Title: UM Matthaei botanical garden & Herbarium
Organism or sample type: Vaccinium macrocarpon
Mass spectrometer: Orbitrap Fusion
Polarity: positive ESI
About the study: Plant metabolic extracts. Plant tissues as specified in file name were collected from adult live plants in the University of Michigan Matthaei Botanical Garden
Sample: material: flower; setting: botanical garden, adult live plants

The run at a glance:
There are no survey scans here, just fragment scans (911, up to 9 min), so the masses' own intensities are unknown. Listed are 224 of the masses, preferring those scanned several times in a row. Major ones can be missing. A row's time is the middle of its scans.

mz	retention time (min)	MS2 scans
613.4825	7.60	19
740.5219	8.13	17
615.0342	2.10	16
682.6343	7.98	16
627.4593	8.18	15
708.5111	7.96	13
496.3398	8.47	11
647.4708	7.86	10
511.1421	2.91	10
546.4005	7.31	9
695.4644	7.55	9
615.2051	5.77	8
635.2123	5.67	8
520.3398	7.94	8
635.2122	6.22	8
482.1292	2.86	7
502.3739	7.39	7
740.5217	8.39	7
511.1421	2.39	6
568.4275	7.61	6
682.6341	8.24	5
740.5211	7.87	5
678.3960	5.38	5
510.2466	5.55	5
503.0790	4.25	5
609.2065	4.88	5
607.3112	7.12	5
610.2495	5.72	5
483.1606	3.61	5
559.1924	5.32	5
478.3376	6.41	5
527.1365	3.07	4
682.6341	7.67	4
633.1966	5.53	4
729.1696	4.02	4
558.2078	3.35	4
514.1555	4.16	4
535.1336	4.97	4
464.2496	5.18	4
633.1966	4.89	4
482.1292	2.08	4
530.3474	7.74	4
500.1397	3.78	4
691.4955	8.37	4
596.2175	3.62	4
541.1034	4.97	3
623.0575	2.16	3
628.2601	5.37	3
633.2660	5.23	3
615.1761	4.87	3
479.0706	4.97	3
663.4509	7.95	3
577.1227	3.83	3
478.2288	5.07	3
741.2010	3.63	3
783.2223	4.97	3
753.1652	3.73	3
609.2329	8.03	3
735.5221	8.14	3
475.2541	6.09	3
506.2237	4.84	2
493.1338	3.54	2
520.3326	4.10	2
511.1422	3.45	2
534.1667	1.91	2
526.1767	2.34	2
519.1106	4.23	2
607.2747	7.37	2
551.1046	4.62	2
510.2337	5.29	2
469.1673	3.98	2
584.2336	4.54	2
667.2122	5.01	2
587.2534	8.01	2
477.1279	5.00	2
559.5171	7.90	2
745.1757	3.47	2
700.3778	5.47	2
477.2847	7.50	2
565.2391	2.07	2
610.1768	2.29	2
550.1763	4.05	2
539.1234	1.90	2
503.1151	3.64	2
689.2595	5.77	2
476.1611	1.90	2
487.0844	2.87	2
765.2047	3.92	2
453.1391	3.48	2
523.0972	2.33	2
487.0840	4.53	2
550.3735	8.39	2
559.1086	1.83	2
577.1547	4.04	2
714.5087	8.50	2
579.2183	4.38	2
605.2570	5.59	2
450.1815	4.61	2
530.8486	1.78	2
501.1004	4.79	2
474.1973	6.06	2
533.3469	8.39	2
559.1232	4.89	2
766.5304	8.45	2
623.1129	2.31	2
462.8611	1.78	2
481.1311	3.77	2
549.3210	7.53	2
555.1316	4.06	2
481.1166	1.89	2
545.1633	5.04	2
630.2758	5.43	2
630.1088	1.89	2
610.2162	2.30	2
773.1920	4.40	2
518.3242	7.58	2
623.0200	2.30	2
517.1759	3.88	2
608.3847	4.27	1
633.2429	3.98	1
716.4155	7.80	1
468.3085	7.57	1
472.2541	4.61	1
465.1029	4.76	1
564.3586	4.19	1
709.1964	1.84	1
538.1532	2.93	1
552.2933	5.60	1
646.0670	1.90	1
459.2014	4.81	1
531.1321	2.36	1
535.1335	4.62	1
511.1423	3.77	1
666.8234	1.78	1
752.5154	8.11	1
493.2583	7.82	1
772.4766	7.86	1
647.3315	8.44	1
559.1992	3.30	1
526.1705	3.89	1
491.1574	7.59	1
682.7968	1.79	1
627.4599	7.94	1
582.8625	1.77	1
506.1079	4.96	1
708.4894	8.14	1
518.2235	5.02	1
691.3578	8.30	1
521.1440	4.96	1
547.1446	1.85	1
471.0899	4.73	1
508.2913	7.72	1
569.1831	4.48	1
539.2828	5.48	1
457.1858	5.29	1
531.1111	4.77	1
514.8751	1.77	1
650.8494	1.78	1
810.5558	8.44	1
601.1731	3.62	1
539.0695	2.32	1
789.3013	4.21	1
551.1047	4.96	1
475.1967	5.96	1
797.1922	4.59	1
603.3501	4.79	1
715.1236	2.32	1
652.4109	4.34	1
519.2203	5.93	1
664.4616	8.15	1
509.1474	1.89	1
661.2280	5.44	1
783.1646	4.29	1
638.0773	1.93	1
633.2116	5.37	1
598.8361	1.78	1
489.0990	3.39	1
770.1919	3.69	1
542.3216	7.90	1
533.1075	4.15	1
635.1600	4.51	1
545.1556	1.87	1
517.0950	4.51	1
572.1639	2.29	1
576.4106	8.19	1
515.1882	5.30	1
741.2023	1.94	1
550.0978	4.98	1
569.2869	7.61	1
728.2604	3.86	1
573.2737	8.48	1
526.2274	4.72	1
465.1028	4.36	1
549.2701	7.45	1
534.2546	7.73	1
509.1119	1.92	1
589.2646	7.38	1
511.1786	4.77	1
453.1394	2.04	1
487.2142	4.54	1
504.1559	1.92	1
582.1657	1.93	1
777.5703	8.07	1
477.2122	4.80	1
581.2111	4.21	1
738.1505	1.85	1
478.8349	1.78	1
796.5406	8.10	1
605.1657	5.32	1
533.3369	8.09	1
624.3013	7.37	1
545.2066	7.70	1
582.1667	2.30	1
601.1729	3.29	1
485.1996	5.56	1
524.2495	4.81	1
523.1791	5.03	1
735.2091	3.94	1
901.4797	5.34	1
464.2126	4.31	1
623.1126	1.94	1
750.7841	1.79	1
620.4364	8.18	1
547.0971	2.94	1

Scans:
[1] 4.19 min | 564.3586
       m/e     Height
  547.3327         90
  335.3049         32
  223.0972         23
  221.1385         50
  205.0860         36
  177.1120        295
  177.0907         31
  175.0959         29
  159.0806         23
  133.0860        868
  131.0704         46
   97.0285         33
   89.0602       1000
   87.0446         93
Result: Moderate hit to dodecaethylene glycol, OCCOCCOCCOCCOCCOCCOCCOCCOCCOCCOCCOCCO; C24H50O13 as [M+NH4]+. The formula is firmer than the structure. Compound class: Organic oxygen compounds > Organooxygen compounds.

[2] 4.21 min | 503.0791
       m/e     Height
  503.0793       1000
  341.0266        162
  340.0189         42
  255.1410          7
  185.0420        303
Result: Mass differences fit C6H10O5 to 341.0266. Tentatively Myricetin-3-O-galactoside, O=c1c(OC2OC(CO)C(O)C(O)C2O)c(-c2cc(O)c(O)c(O)c2)oc2cc(O)cc(O)c12 or a related isomer (C21H20O13, [M+Na]+). Confidence 0.65. Likely class: Flavonoids.

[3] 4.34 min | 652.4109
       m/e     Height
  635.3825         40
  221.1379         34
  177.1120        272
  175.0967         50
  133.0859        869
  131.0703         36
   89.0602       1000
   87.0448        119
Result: [M+NH4]+ of C28H58O15. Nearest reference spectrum HO-PEG14-OH, O(CCOCCOCCO)CCOCCOCCOCCOCCOCCOCCOCCOCCOCCOCCO; the fit is partial, so an isomer is as likely.

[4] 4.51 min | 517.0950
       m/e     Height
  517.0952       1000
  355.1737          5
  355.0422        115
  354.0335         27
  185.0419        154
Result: Mass differences fit C6H10O5 to 355.0422. Tentatively Laricitrin 3-O-glucoside, COc1cc(-c2oc3cc(O)cc(O)c3c(=O)c2OC2OC(CO)C(O)C(O)C2O)cc(O)c1O or a related isomer (C22H22O13, [M+Na]+). Confidence 0.51. Likely class: Flavonoids.
Chance of each structure for C22H22O13 [M+Na]+: Laricitrin 3-O-glucoside, COc1cc(-c2oc3cc(O)cc(O)c3c(=O)c2OC2OC(CO)C(O)C(O)C2O)cc(O)c1O, p=11% | COc1c(O)cc2oc(-c3ccc(O)c(O)c3)c(OC3OC(CO)C(O)C(O)C3O)c(=O)c2c1O, p=3% | something else, p=86%

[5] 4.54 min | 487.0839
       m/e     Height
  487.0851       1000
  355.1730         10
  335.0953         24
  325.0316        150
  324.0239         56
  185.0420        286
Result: Mass differences fit C6H10O5 to 325.0316. Tentatively Hyperoside, O=c1c(OC2OC(CO)C(O)C(O)C2O)c(-c2ccc(O)c(O)c2)oc2cc(O)cc(O)c12 or a related isomer (C21H20O12, [M+Na]+). Confidence 0.65. Likely class: Flavonoids.

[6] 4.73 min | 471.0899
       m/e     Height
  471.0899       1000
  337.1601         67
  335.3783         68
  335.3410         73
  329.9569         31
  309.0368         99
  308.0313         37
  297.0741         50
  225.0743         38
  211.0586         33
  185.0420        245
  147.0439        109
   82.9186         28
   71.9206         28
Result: Mass differences fit C6H10O5 to 309.0368. Tentatively Kaempferol-3-O-glucoside, O=c1c(OC2OC(CO)C(O)C(O)C2O)c(-c2ccc(O)cc2)oc2cc(O)cc(O)c12 or a related isomer (C21H20O11, [M+Na]+). Confidence 0.55.
Chance of each structure for C21H20O11 [M+Na]+: Kaempferol-3-O-glucoside, O=c1c(OC2OC(CO)C(O)C(O)C2O)c(-c2ccc(O)cc2)oc2cc(O)cc(O)c12, p=33% | COc1cc(OC2OC(CO)C(O)C(O)C2O)cc2oc(=O)c3ccc4c(c3c12)OCO4, p=4% | something else, p=63%

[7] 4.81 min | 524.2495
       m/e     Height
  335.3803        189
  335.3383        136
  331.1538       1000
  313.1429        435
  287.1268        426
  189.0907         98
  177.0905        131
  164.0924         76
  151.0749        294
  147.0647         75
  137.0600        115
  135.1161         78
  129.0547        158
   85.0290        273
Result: [M+NH4]+ of C26H34O10; probably Icariside E4, COc1cc(C2Oc3c(OC)cc(CCCO)cc3C2CO)ccc1OC1OC(C)C(O)C(O)C1O or a near isomer. Confidence 0.77. Likely class: 2-arylbenzofuran flavonoids.

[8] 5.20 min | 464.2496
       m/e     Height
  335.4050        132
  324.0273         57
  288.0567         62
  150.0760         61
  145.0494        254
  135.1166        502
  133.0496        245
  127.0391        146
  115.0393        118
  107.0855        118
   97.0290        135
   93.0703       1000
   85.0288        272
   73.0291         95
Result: Level 3: C21H34O10 | [M+NH4]+ | CC1(C)C2CC=C(COC3OC(COC4OCC(O)(CO)C4O)C(O)C(O)C3O)C1C2 or isomer Ambiguous: [(1S,5R)-6,6-Dimethylbicyclo[3.1.1]hept-2-en-2-yl]methyl 6-O-alpha-L-arabinopyranosyl-beta-D-glucopyranoside (CC1(C)C2CC=C(COC3OC(COC4OCC(O)C(O)C4O)C(O)C(O)C3O)C1C2) fits too. (Prenol lipids)

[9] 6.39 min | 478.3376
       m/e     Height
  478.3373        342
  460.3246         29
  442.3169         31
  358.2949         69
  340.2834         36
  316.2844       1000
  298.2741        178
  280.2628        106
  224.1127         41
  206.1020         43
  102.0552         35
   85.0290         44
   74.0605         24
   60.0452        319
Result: Mass differences fit C6H10O5 to 316.2844, C6H12O6 to 298.2741. Tentatively the lipid HexCer 18:0;O2 (C24H47NO8, [M+H]+). Confidence 0.62.

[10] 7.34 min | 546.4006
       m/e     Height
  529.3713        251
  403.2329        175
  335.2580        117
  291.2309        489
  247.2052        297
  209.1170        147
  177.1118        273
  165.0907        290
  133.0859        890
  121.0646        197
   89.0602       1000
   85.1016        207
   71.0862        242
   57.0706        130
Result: Tentatively CCCCCCCCCc1ccc(OCCOCCOCCOCCOCCOCCOCCO)cc1 or a related isomer (C29H52O8, [M+NH4]+). Confidence 0.52. Likely class: Benzene and substituted derivatives.
Chance of each structure for C29H52O8 [M+NH4]+: CCCCCCCCCc1ccc(OCCOCCOCCOCCOCCOCCOCCO)cc1, p=22% | CCCCCCC(C)(C)c1ccc(OCCOCCOCCOCCOCCOCCOCCO)cc1, p=18% | something else, p=60%

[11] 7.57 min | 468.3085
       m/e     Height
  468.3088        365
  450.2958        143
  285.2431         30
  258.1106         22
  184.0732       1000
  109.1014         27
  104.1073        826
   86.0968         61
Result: Fragments are those of a lysophosphatidylcholine. Mass fits LPC 14:0, C22H46NO7P, as [M+H]+.

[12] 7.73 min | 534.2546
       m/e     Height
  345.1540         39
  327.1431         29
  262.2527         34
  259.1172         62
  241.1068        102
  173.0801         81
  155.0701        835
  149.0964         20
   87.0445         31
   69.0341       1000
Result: Tentatively CC1CC(=O)OC(C)CC(=O)OC(C)CC(=O)OC(C)CC(=O)OC(C)CC(=O)OC(C)CC(=O)O1 (C24H36O12, [M+NH4]+). Confidence 0.52.
Chance of each structure for C24H36O12 [M+NH4]+: CC1CC(=O)OC(C)CC(=O)OC(C)CC(=O)OC(C)CC(=O)OC(C)CC(=O)OC(C)CC(=O)O1, p=52% | something else, p=48%

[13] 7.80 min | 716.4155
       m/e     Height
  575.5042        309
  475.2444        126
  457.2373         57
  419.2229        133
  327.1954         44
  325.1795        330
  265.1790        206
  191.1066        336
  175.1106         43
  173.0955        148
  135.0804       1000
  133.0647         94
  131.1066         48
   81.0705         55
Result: Tentatively CCCCOCC(O)COc1ccc(C(C)(C)c2ccc(OCC(O)COc3ccc(C(C)(C)c4ccc(OCC5CO5)cc4)cc3)cc2)cc1 or a related isomer (C43H54O8, [M+NH4]+). Confidence 0.51. Likely class: Benzene and substituted derivatives.
Chance of each structure for C43H54O8 [M+NH4]+: CCCCOCC(O)COc1ccc(C(C)(C)c2ccc(OCC(O)COc3ccc(C(C)(C)c4ccc(OCC5CO5)cc4)cc3)cc2)cc1, p=37% | CC(C)COCC(O)COc1ccc(C(C)(C)c2ccc(OCC(O)COc3ccc(C(C)(C)c4ccc(OCC5CO5)cc4)cc3)cc2)cc1, p=15% | something else, p=48%

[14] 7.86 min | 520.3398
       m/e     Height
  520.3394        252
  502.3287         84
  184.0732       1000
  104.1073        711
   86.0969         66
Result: Level 3: LPC 18:2 | C26H50NO7P | [M+H]+.

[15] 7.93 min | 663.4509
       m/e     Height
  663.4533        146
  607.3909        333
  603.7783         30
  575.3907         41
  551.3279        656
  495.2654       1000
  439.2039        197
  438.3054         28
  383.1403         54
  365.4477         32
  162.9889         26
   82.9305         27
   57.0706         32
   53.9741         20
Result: Tris(2,4-di-tert-butylphenyl)phosphate, C42H63O4P, [M+H]+, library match (level 2). SMILES CC(C)(C)c1ccc(OP(=O)(Oc2ccc(C(C)(C)C)cc2C(C)(C)C)Oc2ccc(C(C)(C)C)cc2C(C)(C)C)c(C(C)(C)C)c1. Belongs to Organic phosphoric acids and derivatives.

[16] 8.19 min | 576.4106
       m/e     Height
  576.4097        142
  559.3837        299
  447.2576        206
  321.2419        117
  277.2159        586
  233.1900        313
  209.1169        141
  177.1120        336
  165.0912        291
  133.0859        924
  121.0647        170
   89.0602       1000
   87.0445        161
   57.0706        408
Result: Mass differences fit NH3 to 559.3837. Tentatively Anapoe-X-114, CC(C)(C)CC(C)(C)c1ccc(OCCOCCOCCOCCOCCOCCOCCOCCO)cc1 (C30H54O9, [M+NH4]+). Confidence 0.54.
Chance of each structure for C30H54O9 [M+NH4]+: Anapoe-X-114, CC(C)(C)CC(C)(C)c1ccc(OCCOCCOCCOCCOCCOCCOCCOCCO)cc1, p=54% | CCCCCCCCc1ccc(OCCOCCOCCOCCOCCOCCOCCOCCO)cc1, p=11% | something else, p=35%

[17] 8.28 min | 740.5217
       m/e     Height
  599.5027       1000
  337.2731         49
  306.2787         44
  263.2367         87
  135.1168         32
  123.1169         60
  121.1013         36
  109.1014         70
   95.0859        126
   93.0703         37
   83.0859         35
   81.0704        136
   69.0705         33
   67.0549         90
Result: Fragments are those of a phosphatidylethanolamine. Mass fits PE 36:4, C41H74NO8P, as [M+H]+.

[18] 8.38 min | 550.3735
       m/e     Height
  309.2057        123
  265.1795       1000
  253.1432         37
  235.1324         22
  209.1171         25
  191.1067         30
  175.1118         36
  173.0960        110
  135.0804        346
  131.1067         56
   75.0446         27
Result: Tentatively CCCCOCCOCC(O)COc1ccc(C(C)(C)c2ccc(OCC(O)COCCCC)cc2)cc1 (C31H48O7, [M+NH4]+). Confidence 0.65. Likely class: Benzene and substituted derivatives.
Chance of each structure for C31H48O7 [M+NH4]+: CCCCOCCOCC(O)COc1ccc(C(C)(C)c2ccc(OCC(O)COCCCC)cc2)cc1, p=65% | CC(C)COCCOCC(O)COc1ccc(C(C)(C)c2ccc(OCC(O)COCC(C)C)cc2)cc1 (in silico), p=3% | something else, p=32%

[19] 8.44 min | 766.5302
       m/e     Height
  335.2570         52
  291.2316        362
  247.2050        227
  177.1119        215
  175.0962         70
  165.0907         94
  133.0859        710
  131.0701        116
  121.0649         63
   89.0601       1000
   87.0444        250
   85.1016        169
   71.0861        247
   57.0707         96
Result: Tentatively CCCCCCCCCc1ccc(OCCOCCOCCOCCOCCOCCOCCOCCOCCOCCOCCOCCO)cc1 or a related isomer (C39H72O13, [M+NH4]+). Confidence 0.52.
Chance of each structure for C39H72O13 [M+NH4]+: CCCCCCCCCc1ccc(OCCOCCOCCOCCOCCOCCOCCOCCOCCOCCOCCOCCO)cc1, p=33% | CCCCCCC(C)(C)c1ccc(OCCOCCOCCOCCOCCOCCOCCOCCOCCOCCOCCOCCO)cc1, p=4% | something else, p=63%

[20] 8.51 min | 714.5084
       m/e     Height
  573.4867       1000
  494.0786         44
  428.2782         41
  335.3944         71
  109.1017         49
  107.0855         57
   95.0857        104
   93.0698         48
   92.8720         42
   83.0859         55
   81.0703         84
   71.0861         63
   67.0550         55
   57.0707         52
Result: phosphatidylethanolamine; PE 34:3; C39H72NO8P; [M+H]+.

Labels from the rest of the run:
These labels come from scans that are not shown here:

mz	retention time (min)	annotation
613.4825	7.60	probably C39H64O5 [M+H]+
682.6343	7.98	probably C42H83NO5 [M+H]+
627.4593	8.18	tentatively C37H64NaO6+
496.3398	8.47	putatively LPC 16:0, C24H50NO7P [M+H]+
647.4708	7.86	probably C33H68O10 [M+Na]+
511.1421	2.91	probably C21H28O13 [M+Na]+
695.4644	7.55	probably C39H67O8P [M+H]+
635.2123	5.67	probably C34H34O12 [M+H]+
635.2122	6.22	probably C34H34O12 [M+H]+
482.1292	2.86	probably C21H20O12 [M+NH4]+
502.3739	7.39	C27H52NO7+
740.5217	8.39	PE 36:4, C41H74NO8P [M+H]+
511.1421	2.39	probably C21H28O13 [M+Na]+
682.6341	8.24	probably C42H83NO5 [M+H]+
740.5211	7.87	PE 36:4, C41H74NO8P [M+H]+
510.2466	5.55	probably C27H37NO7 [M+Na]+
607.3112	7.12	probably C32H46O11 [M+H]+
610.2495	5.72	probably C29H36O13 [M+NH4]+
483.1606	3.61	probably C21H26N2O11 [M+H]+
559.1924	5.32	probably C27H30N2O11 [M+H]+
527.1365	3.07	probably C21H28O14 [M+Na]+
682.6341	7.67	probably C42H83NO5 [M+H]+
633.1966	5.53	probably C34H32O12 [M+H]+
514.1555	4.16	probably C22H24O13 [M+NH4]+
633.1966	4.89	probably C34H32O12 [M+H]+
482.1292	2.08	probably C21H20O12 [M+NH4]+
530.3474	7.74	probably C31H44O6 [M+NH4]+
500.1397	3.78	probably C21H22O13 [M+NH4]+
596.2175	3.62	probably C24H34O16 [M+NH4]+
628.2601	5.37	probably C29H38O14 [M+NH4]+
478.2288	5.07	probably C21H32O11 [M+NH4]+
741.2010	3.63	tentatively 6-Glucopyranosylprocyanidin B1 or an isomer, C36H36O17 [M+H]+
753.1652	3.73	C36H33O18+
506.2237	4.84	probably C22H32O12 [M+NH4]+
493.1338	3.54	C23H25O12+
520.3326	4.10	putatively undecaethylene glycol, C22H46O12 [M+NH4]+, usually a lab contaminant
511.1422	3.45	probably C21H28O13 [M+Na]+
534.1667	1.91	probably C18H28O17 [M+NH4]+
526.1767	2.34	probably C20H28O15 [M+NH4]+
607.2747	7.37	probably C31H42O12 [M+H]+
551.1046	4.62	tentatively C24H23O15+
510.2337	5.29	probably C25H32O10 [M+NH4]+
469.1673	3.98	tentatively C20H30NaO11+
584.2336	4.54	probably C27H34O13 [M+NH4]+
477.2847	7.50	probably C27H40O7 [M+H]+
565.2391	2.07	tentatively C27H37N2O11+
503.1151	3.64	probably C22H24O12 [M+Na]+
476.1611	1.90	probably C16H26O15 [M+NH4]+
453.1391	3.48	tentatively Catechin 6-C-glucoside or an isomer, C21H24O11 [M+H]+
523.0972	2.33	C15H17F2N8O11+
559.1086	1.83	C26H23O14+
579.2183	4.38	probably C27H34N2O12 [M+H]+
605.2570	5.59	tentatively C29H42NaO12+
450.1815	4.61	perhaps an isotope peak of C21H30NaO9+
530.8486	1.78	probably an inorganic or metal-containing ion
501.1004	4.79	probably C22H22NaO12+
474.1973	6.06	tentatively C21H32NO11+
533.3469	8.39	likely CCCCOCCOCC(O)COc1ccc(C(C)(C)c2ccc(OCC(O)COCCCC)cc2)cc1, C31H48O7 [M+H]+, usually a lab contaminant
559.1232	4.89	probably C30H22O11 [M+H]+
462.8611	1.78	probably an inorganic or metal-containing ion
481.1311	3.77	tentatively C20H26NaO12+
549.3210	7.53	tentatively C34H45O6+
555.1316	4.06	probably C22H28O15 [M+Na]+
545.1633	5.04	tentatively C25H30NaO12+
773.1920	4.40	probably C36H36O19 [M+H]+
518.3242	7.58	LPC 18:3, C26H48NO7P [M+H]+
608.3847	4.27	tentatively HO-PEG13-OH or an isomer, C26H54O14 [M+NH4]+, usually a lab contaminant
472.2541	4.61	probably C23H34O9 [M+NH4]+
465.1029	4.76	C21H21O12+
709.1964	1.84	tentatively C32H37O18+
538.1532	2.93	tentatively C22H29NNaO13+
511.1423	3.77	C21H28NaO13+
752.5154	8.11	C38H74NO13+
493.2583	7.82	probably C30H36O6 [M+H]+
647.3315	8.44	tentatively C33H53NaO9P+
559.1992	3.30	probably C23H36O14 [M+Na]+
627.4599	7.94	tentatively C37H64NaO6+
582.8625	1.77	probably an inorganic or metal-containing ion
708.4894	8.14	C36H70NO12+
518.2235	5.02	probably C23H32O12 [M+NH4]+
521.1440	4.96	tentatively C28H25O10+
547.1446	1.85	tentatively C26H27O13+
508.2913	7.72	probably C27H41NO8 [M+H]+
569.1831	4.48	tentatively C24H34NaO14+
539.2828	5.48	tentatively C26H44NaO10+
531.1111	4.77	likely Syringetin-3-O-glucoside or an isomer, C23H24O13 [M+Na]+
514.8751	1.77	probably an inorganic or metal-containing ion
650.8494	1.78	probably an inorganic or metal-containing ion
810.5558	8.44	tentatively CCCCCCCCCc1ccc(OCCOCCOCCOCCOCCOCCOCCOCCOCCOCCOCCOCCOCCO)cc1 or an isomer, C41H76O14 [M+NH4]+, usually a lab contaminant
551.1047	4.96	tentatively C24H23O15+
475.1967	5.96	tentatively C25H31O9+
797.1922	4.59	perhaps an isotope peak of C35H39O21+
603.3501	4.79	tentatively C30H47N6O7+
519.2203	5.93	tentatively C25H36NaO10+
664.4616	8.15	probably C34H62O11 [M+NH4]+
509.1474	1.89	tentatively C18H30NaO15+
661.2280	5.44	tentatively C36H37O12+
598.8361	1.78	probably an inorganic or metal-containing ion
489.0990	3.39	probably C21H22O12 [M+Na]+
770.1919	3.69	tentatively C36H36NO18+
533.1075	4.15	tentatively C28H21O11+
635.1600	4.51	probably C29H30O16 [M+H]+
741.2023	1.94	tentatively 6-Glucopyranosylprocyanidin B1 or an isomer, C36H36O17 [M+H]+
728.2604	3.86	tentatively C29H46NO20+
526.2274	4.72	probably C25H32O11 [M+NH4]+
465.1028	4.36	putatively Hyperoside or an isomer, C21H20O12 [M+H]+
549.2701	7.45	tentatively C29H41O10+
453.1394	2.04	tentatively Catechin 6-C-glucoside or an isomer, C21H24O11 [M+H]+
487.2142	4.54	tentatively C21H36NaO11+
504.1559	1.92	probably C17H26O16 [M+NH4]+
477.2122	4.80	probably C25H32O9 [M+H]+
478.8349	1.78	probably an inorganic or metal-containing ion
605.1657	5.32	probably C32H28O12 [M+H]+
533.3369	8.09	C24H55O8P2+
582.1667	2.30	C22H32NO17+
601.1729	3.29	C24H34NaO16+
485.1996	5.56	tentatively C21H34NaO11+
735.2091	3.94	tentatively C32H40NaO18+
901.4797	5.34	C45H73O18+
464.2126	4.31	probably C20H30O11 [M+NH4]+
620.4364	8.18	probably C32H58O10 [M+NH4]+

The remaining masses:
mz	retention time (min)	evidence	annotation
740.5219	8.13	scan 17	PE 36:4, C41H74NO8P [M+H]+
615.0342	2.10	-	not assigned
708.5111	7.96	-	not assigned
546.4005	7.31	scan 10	tentatively CCCCCCCCCc1ccc(OCCOCCOCCOCCOCCOCCOCCO)cc1 or an isomer, C29H52O8 [M+NH4]+, usually a lab contaminant
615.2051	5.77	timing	probably [M+Na]+ of the molecule that gives 610.2495 (C29H36O13)
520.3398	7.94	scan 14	LPC 18:2, C26H50NO7P [M+H]+
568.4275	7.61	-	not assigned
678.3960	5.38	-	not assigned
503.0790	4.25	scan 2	tentatively Myricetin-3-O-galactoside or an isomer, C21H20O13 [M+Na]+
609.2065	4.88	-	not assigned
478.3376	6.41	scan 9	tentatively HexCer 18:0;O2, C24H47NO8 [M+H]+
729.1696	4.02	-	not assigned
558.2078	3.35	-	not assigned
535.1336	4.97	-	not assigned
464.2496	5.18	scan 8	tentatively CC1(C)C2CC=C(COC3OC(COC4OCC(O)(CO)C4O)C(O)C(O)C3O)C1C2 or an isomer, C21H34O10 [M+NH4]+
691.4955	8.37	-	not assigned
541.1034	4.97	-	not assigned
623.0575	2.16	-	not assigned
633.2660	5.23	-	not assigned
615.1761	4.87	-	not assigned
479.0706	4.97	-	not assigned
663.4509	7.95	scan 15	putatively Tris(2,4-di-tert-butylphenyl)phosphate, C42H63O4P [M+H]+, usually a lab contaminant
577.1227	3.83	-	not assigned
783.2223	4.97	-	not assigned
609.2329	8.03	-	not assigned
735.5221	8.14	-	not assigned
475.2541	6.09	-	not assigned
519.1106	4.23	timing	probably [M+Na]+ of the molecule that gives 514.1555 (C22H24O13)
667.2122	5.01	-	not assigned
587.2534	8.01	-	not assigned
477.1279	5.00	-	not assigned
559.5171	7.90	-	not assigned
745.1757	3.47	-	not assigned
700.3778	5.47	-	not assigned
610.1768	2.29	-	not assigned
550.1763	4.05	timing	probably [M+NH4]+ of the molecule that gives 555.1316 (C22H28O15)
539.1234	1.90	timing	probably [M+Na]+ of the molecule that gives 534.1667 (C18H28O17)
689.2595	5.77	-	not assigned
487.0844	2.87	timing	probably [M+Na]+ of the molecule that gives 482.1292 (C21H20O12)
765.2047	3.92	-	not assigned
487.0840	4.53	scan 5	tentatively Hyperoside or an isomer, C21H20O12 [M+Na]+
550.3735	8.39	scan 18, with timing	probably [M+NH4]+ of the molecule that gives 533.3469 (C31H48O7), usually a lab contaminant
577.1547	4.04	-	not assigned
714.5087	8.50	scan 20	PE 34:3, C39H72NO8P [M+H]+
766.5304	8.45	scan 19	tentatively CCCCCCCCCc1ccc(OCCOCCOCCOCCOCCOCCOCCOCCOCCOCCOCCOCCO)cc1 or an isomer, C39H72O13 [M+NH4]+, usually a lab contaminant
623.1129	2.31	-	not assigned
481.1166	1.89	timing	probably [M+Na]+ of the molecule that gives 476.1611 (C16H26O15)
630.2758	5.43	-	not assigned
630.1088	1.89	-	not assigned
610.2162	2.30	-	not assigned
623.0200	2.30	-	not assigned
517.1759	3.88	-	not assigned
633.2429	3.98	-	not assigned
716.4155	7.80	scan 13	tentatively CCCCOCC(O)COc1ccc(C(C)(C)c2ccc(OCC(O)COc3ccc(C(C)(C)c4ccc(OCC5CO5)cc4)cc3)cc2)cc1 or an isomer, C43H54O8 [M+NH4]+
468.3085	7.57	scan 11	LPC 14:0, C22H46NO7P [M+H]+
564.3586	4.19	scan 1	tentatively dodecaethylene glycol or an isomer, C24H50O13 [M+NH4]+, usually a lab contaminant
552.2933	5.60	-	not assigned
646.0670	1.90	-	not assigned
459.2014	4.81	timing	probably [M+H-H2O]+ of the molecule that gives 477.2122 (C25H32O9)
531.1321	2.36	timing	probably [M+Na]+ of the molecule that gives 526.1767 (C20H28O15)
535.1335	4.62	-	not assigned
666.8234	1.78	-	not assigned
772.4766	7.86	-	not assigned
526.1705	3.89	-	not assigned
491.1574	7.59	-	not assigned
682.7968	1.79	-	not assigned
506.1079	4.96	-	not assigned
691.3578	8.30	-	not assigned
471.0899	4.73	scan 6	tentatively Kaempferol-3-O-glucoside or an isomer, C21H20O11 [M+Na]+
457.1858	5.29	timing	probably [M+H-2H2O]+ of the molecule that gives 510.2337 (C25H32O10)
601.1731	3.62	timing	probably [M+Na]+ of the molecule that gives 596.2175 (C24H34O16)
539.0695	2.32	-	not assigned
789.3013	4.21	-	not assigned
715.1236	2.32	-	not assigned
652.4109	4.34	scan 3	tentatively HO-PEG14-OH or an isomer, C28H58O15 [M+NH4]+, usually a lab contaminant
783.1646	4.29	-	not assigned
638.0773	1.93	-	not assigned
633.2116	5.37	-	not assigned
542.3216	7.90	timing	probably [M+Na]+ of the molecule that gives 520.3398 (LPC 18:2)
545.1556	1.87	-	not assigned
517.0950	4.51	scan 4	tentatively Laricitrin 3-O-glucoside or an isomer, C22H22O13 [M+Na]+
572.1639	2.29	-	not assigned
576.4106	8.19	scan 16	tentatively Anapoe-X-114, C30H54O9 [M+NH4]+, usually a lab contaminant
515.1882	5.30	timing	probably [M+Na]+ of the molecule that gives 510.2337 (C25H32O10)
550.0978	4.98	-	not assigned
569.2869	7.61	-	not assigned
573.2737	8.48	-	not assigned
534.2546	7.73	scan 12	tentatively CC1CC(=O)OC(C)CC(=O)OC(C)CC(=O)OC(C)CC(=O)OC(C)CC(=O)OC(C)CC(=O)O1, C24H36O12 [M+NH4]+, usually a lab contaminant
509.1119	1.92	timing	probably [M+Na]+ of the molecule that gives 504.1559 (C17H26O16)
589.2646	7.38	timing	probably [M+H-H2O]+ of the molecule that gives 607.2747 (C31H42O12)
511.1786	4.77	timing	probably [M+Na]+ of the molecule that gives 506.2237 (C22H32O12)
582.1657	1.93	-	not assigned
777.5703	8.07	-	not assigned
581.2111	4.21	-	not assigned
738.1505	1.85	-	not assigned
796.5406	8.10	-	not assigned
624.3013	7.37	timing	probably [M+NH4]+ of the molecule that gives 607.2747 (C31H42O12)
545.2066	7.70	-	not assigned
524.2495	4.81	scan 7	likely Icariside E4 or an isomer, C26H34O10 [M+NH4]+
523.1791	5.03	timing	probably [M+Na]+ of the molecule that gives 518.2235 (C23H32O12)
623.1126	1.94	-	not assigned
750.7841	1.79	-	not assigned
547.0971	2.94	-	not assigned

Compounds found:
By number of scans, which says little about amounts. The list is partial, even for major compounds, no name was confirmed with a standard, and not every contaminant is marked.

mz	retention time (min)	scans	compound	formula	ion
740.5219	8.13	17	PE 36:4	C41H74NO8P	[M+H]+
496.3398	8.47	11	putatively LPC 16:0	C24H50NO7P	[M+H]+
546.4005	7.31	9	tentatively CCCCCCCCCc1ccc(OCCOCCOCCOCCOCCOCCOCCO)cc1 or an isomer, usually a lab contaminant	C29H52O8	[M+NH4]+
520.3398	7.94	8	LPC 18:2	C26H50NO7P	[M+H]+
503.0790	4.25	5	tentatively Myricetin-3-O-galactoside or an isomer	C21H20O13	[M+Na]+
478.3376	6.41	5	tentatively HexCer 18:0;O2	C24H47NO8	[M+H]+
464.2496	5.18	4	tentatively CC1(C)C2CC=C(COC3OC(COC4OCC(O)(CO)C4O)C(O)C(O)C3O)C1C2 or an isomer	C21H34O10	[M+NH4]+
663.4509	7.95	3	putatively Tris(2,4-di-tert-butylphenyl)phosphate, usually a lab contaminant	C42H63O4P	[M+H]+
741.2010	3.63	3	tentatively 6-Glucopyranosylprocyanidin B1 or an isomer	C36H36O17	[M+H]+
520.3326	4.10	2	putatively undecaethylene glycol, usually a lab contaminant	C22H46O12	[M+NH4]+
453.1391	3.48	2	tentatively Catechin 6-C-glucoside or an isomer	C21H24O11	[M+H]+
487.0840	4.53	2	tentatively Hyperoside or an isomer	C21H20O12	[M+Na]+
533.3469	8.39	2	likely CCCCOCCOCC(O)COc1ccc(C(C)(C)c2ccc(OCC(O)COCCCC)cc2)cc1, usually a lab contaminant	C31H48O7	[M+H]+
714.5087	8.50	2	PE 34:3	C39H72NO8P	[M+H]+
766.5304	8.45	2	tentatively CCCCCCCCCc1ccc(OCCOCCOCCOCCOCCOCCOCCOCCOCCOCCOCCOCCO)cc1 or an isomer, usually a lab contaminant	C39H72O13	[M+NH4]+
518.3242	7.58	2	LPC 18:3	C26H48NO7P	[M+H]+
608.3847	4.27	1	tentatively HO-PEG13-OH or an isomer, usually a lab contaminant	C26H54O14	[M+NH4]+
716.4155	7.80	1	tentatively CCCCOCC(O)COc1ccc(C(C)(C)c2ccc(OCC(O)COc3ccc(C(C)(C)c4ccc(OCC5CO5)cc4)cc3)cc2)cc1 or an isomer	C43H54O8	[M+NH4]+
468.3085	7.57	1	LPC 14:0	C22H46NO7P	[M+H]+
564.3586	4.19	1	tentatively dodecaethylene glycol or an isomer, usually a lab contaminant	C24H50O13	[M+NH4]+
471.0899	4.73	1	tentatively Kaempferol-3-O-glucoside or an isomer	C21H20O11	[M+Na]+
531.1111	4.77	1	likely Syringetin-3-O-glucoside or an isomer	C23H24O13	[M+Na]+
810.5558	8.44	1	tentatively CCCCCCCCCc1ccc(OCCOCCOCCOCCOCCOCCOCCOCCOCCOCCOCCOCCOCCO)cc1 or an isomer, usually a lab contaminant	C41H76O14	[M+NH4]+
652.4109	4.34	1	tentatively HO-PEG14-OH or an isomer, usually a lab contaminant	C28H58O15	[M+NH4]+
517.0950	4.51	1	tentatively Laricitrin 3-O-glucoside or an isomer	C22H22O13	[M+Na]+
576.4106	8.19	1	tentatively Anapoe-X-114, usually a lab contaminant	C30H54O9	[M+NH4]+
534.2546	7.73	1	tentatively CC1CC(=O)OC(C)CC(=O)OC(C)CC(=O)OC(C)CC(=O)OC(C)CC(=O)OC(C)CC(=O)O1, usually a lab contaminant	C24H36O12	[M+NH4]+
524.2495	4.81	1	likely Icariside E4 or an isomer	C26H34O10	[M+NH4]+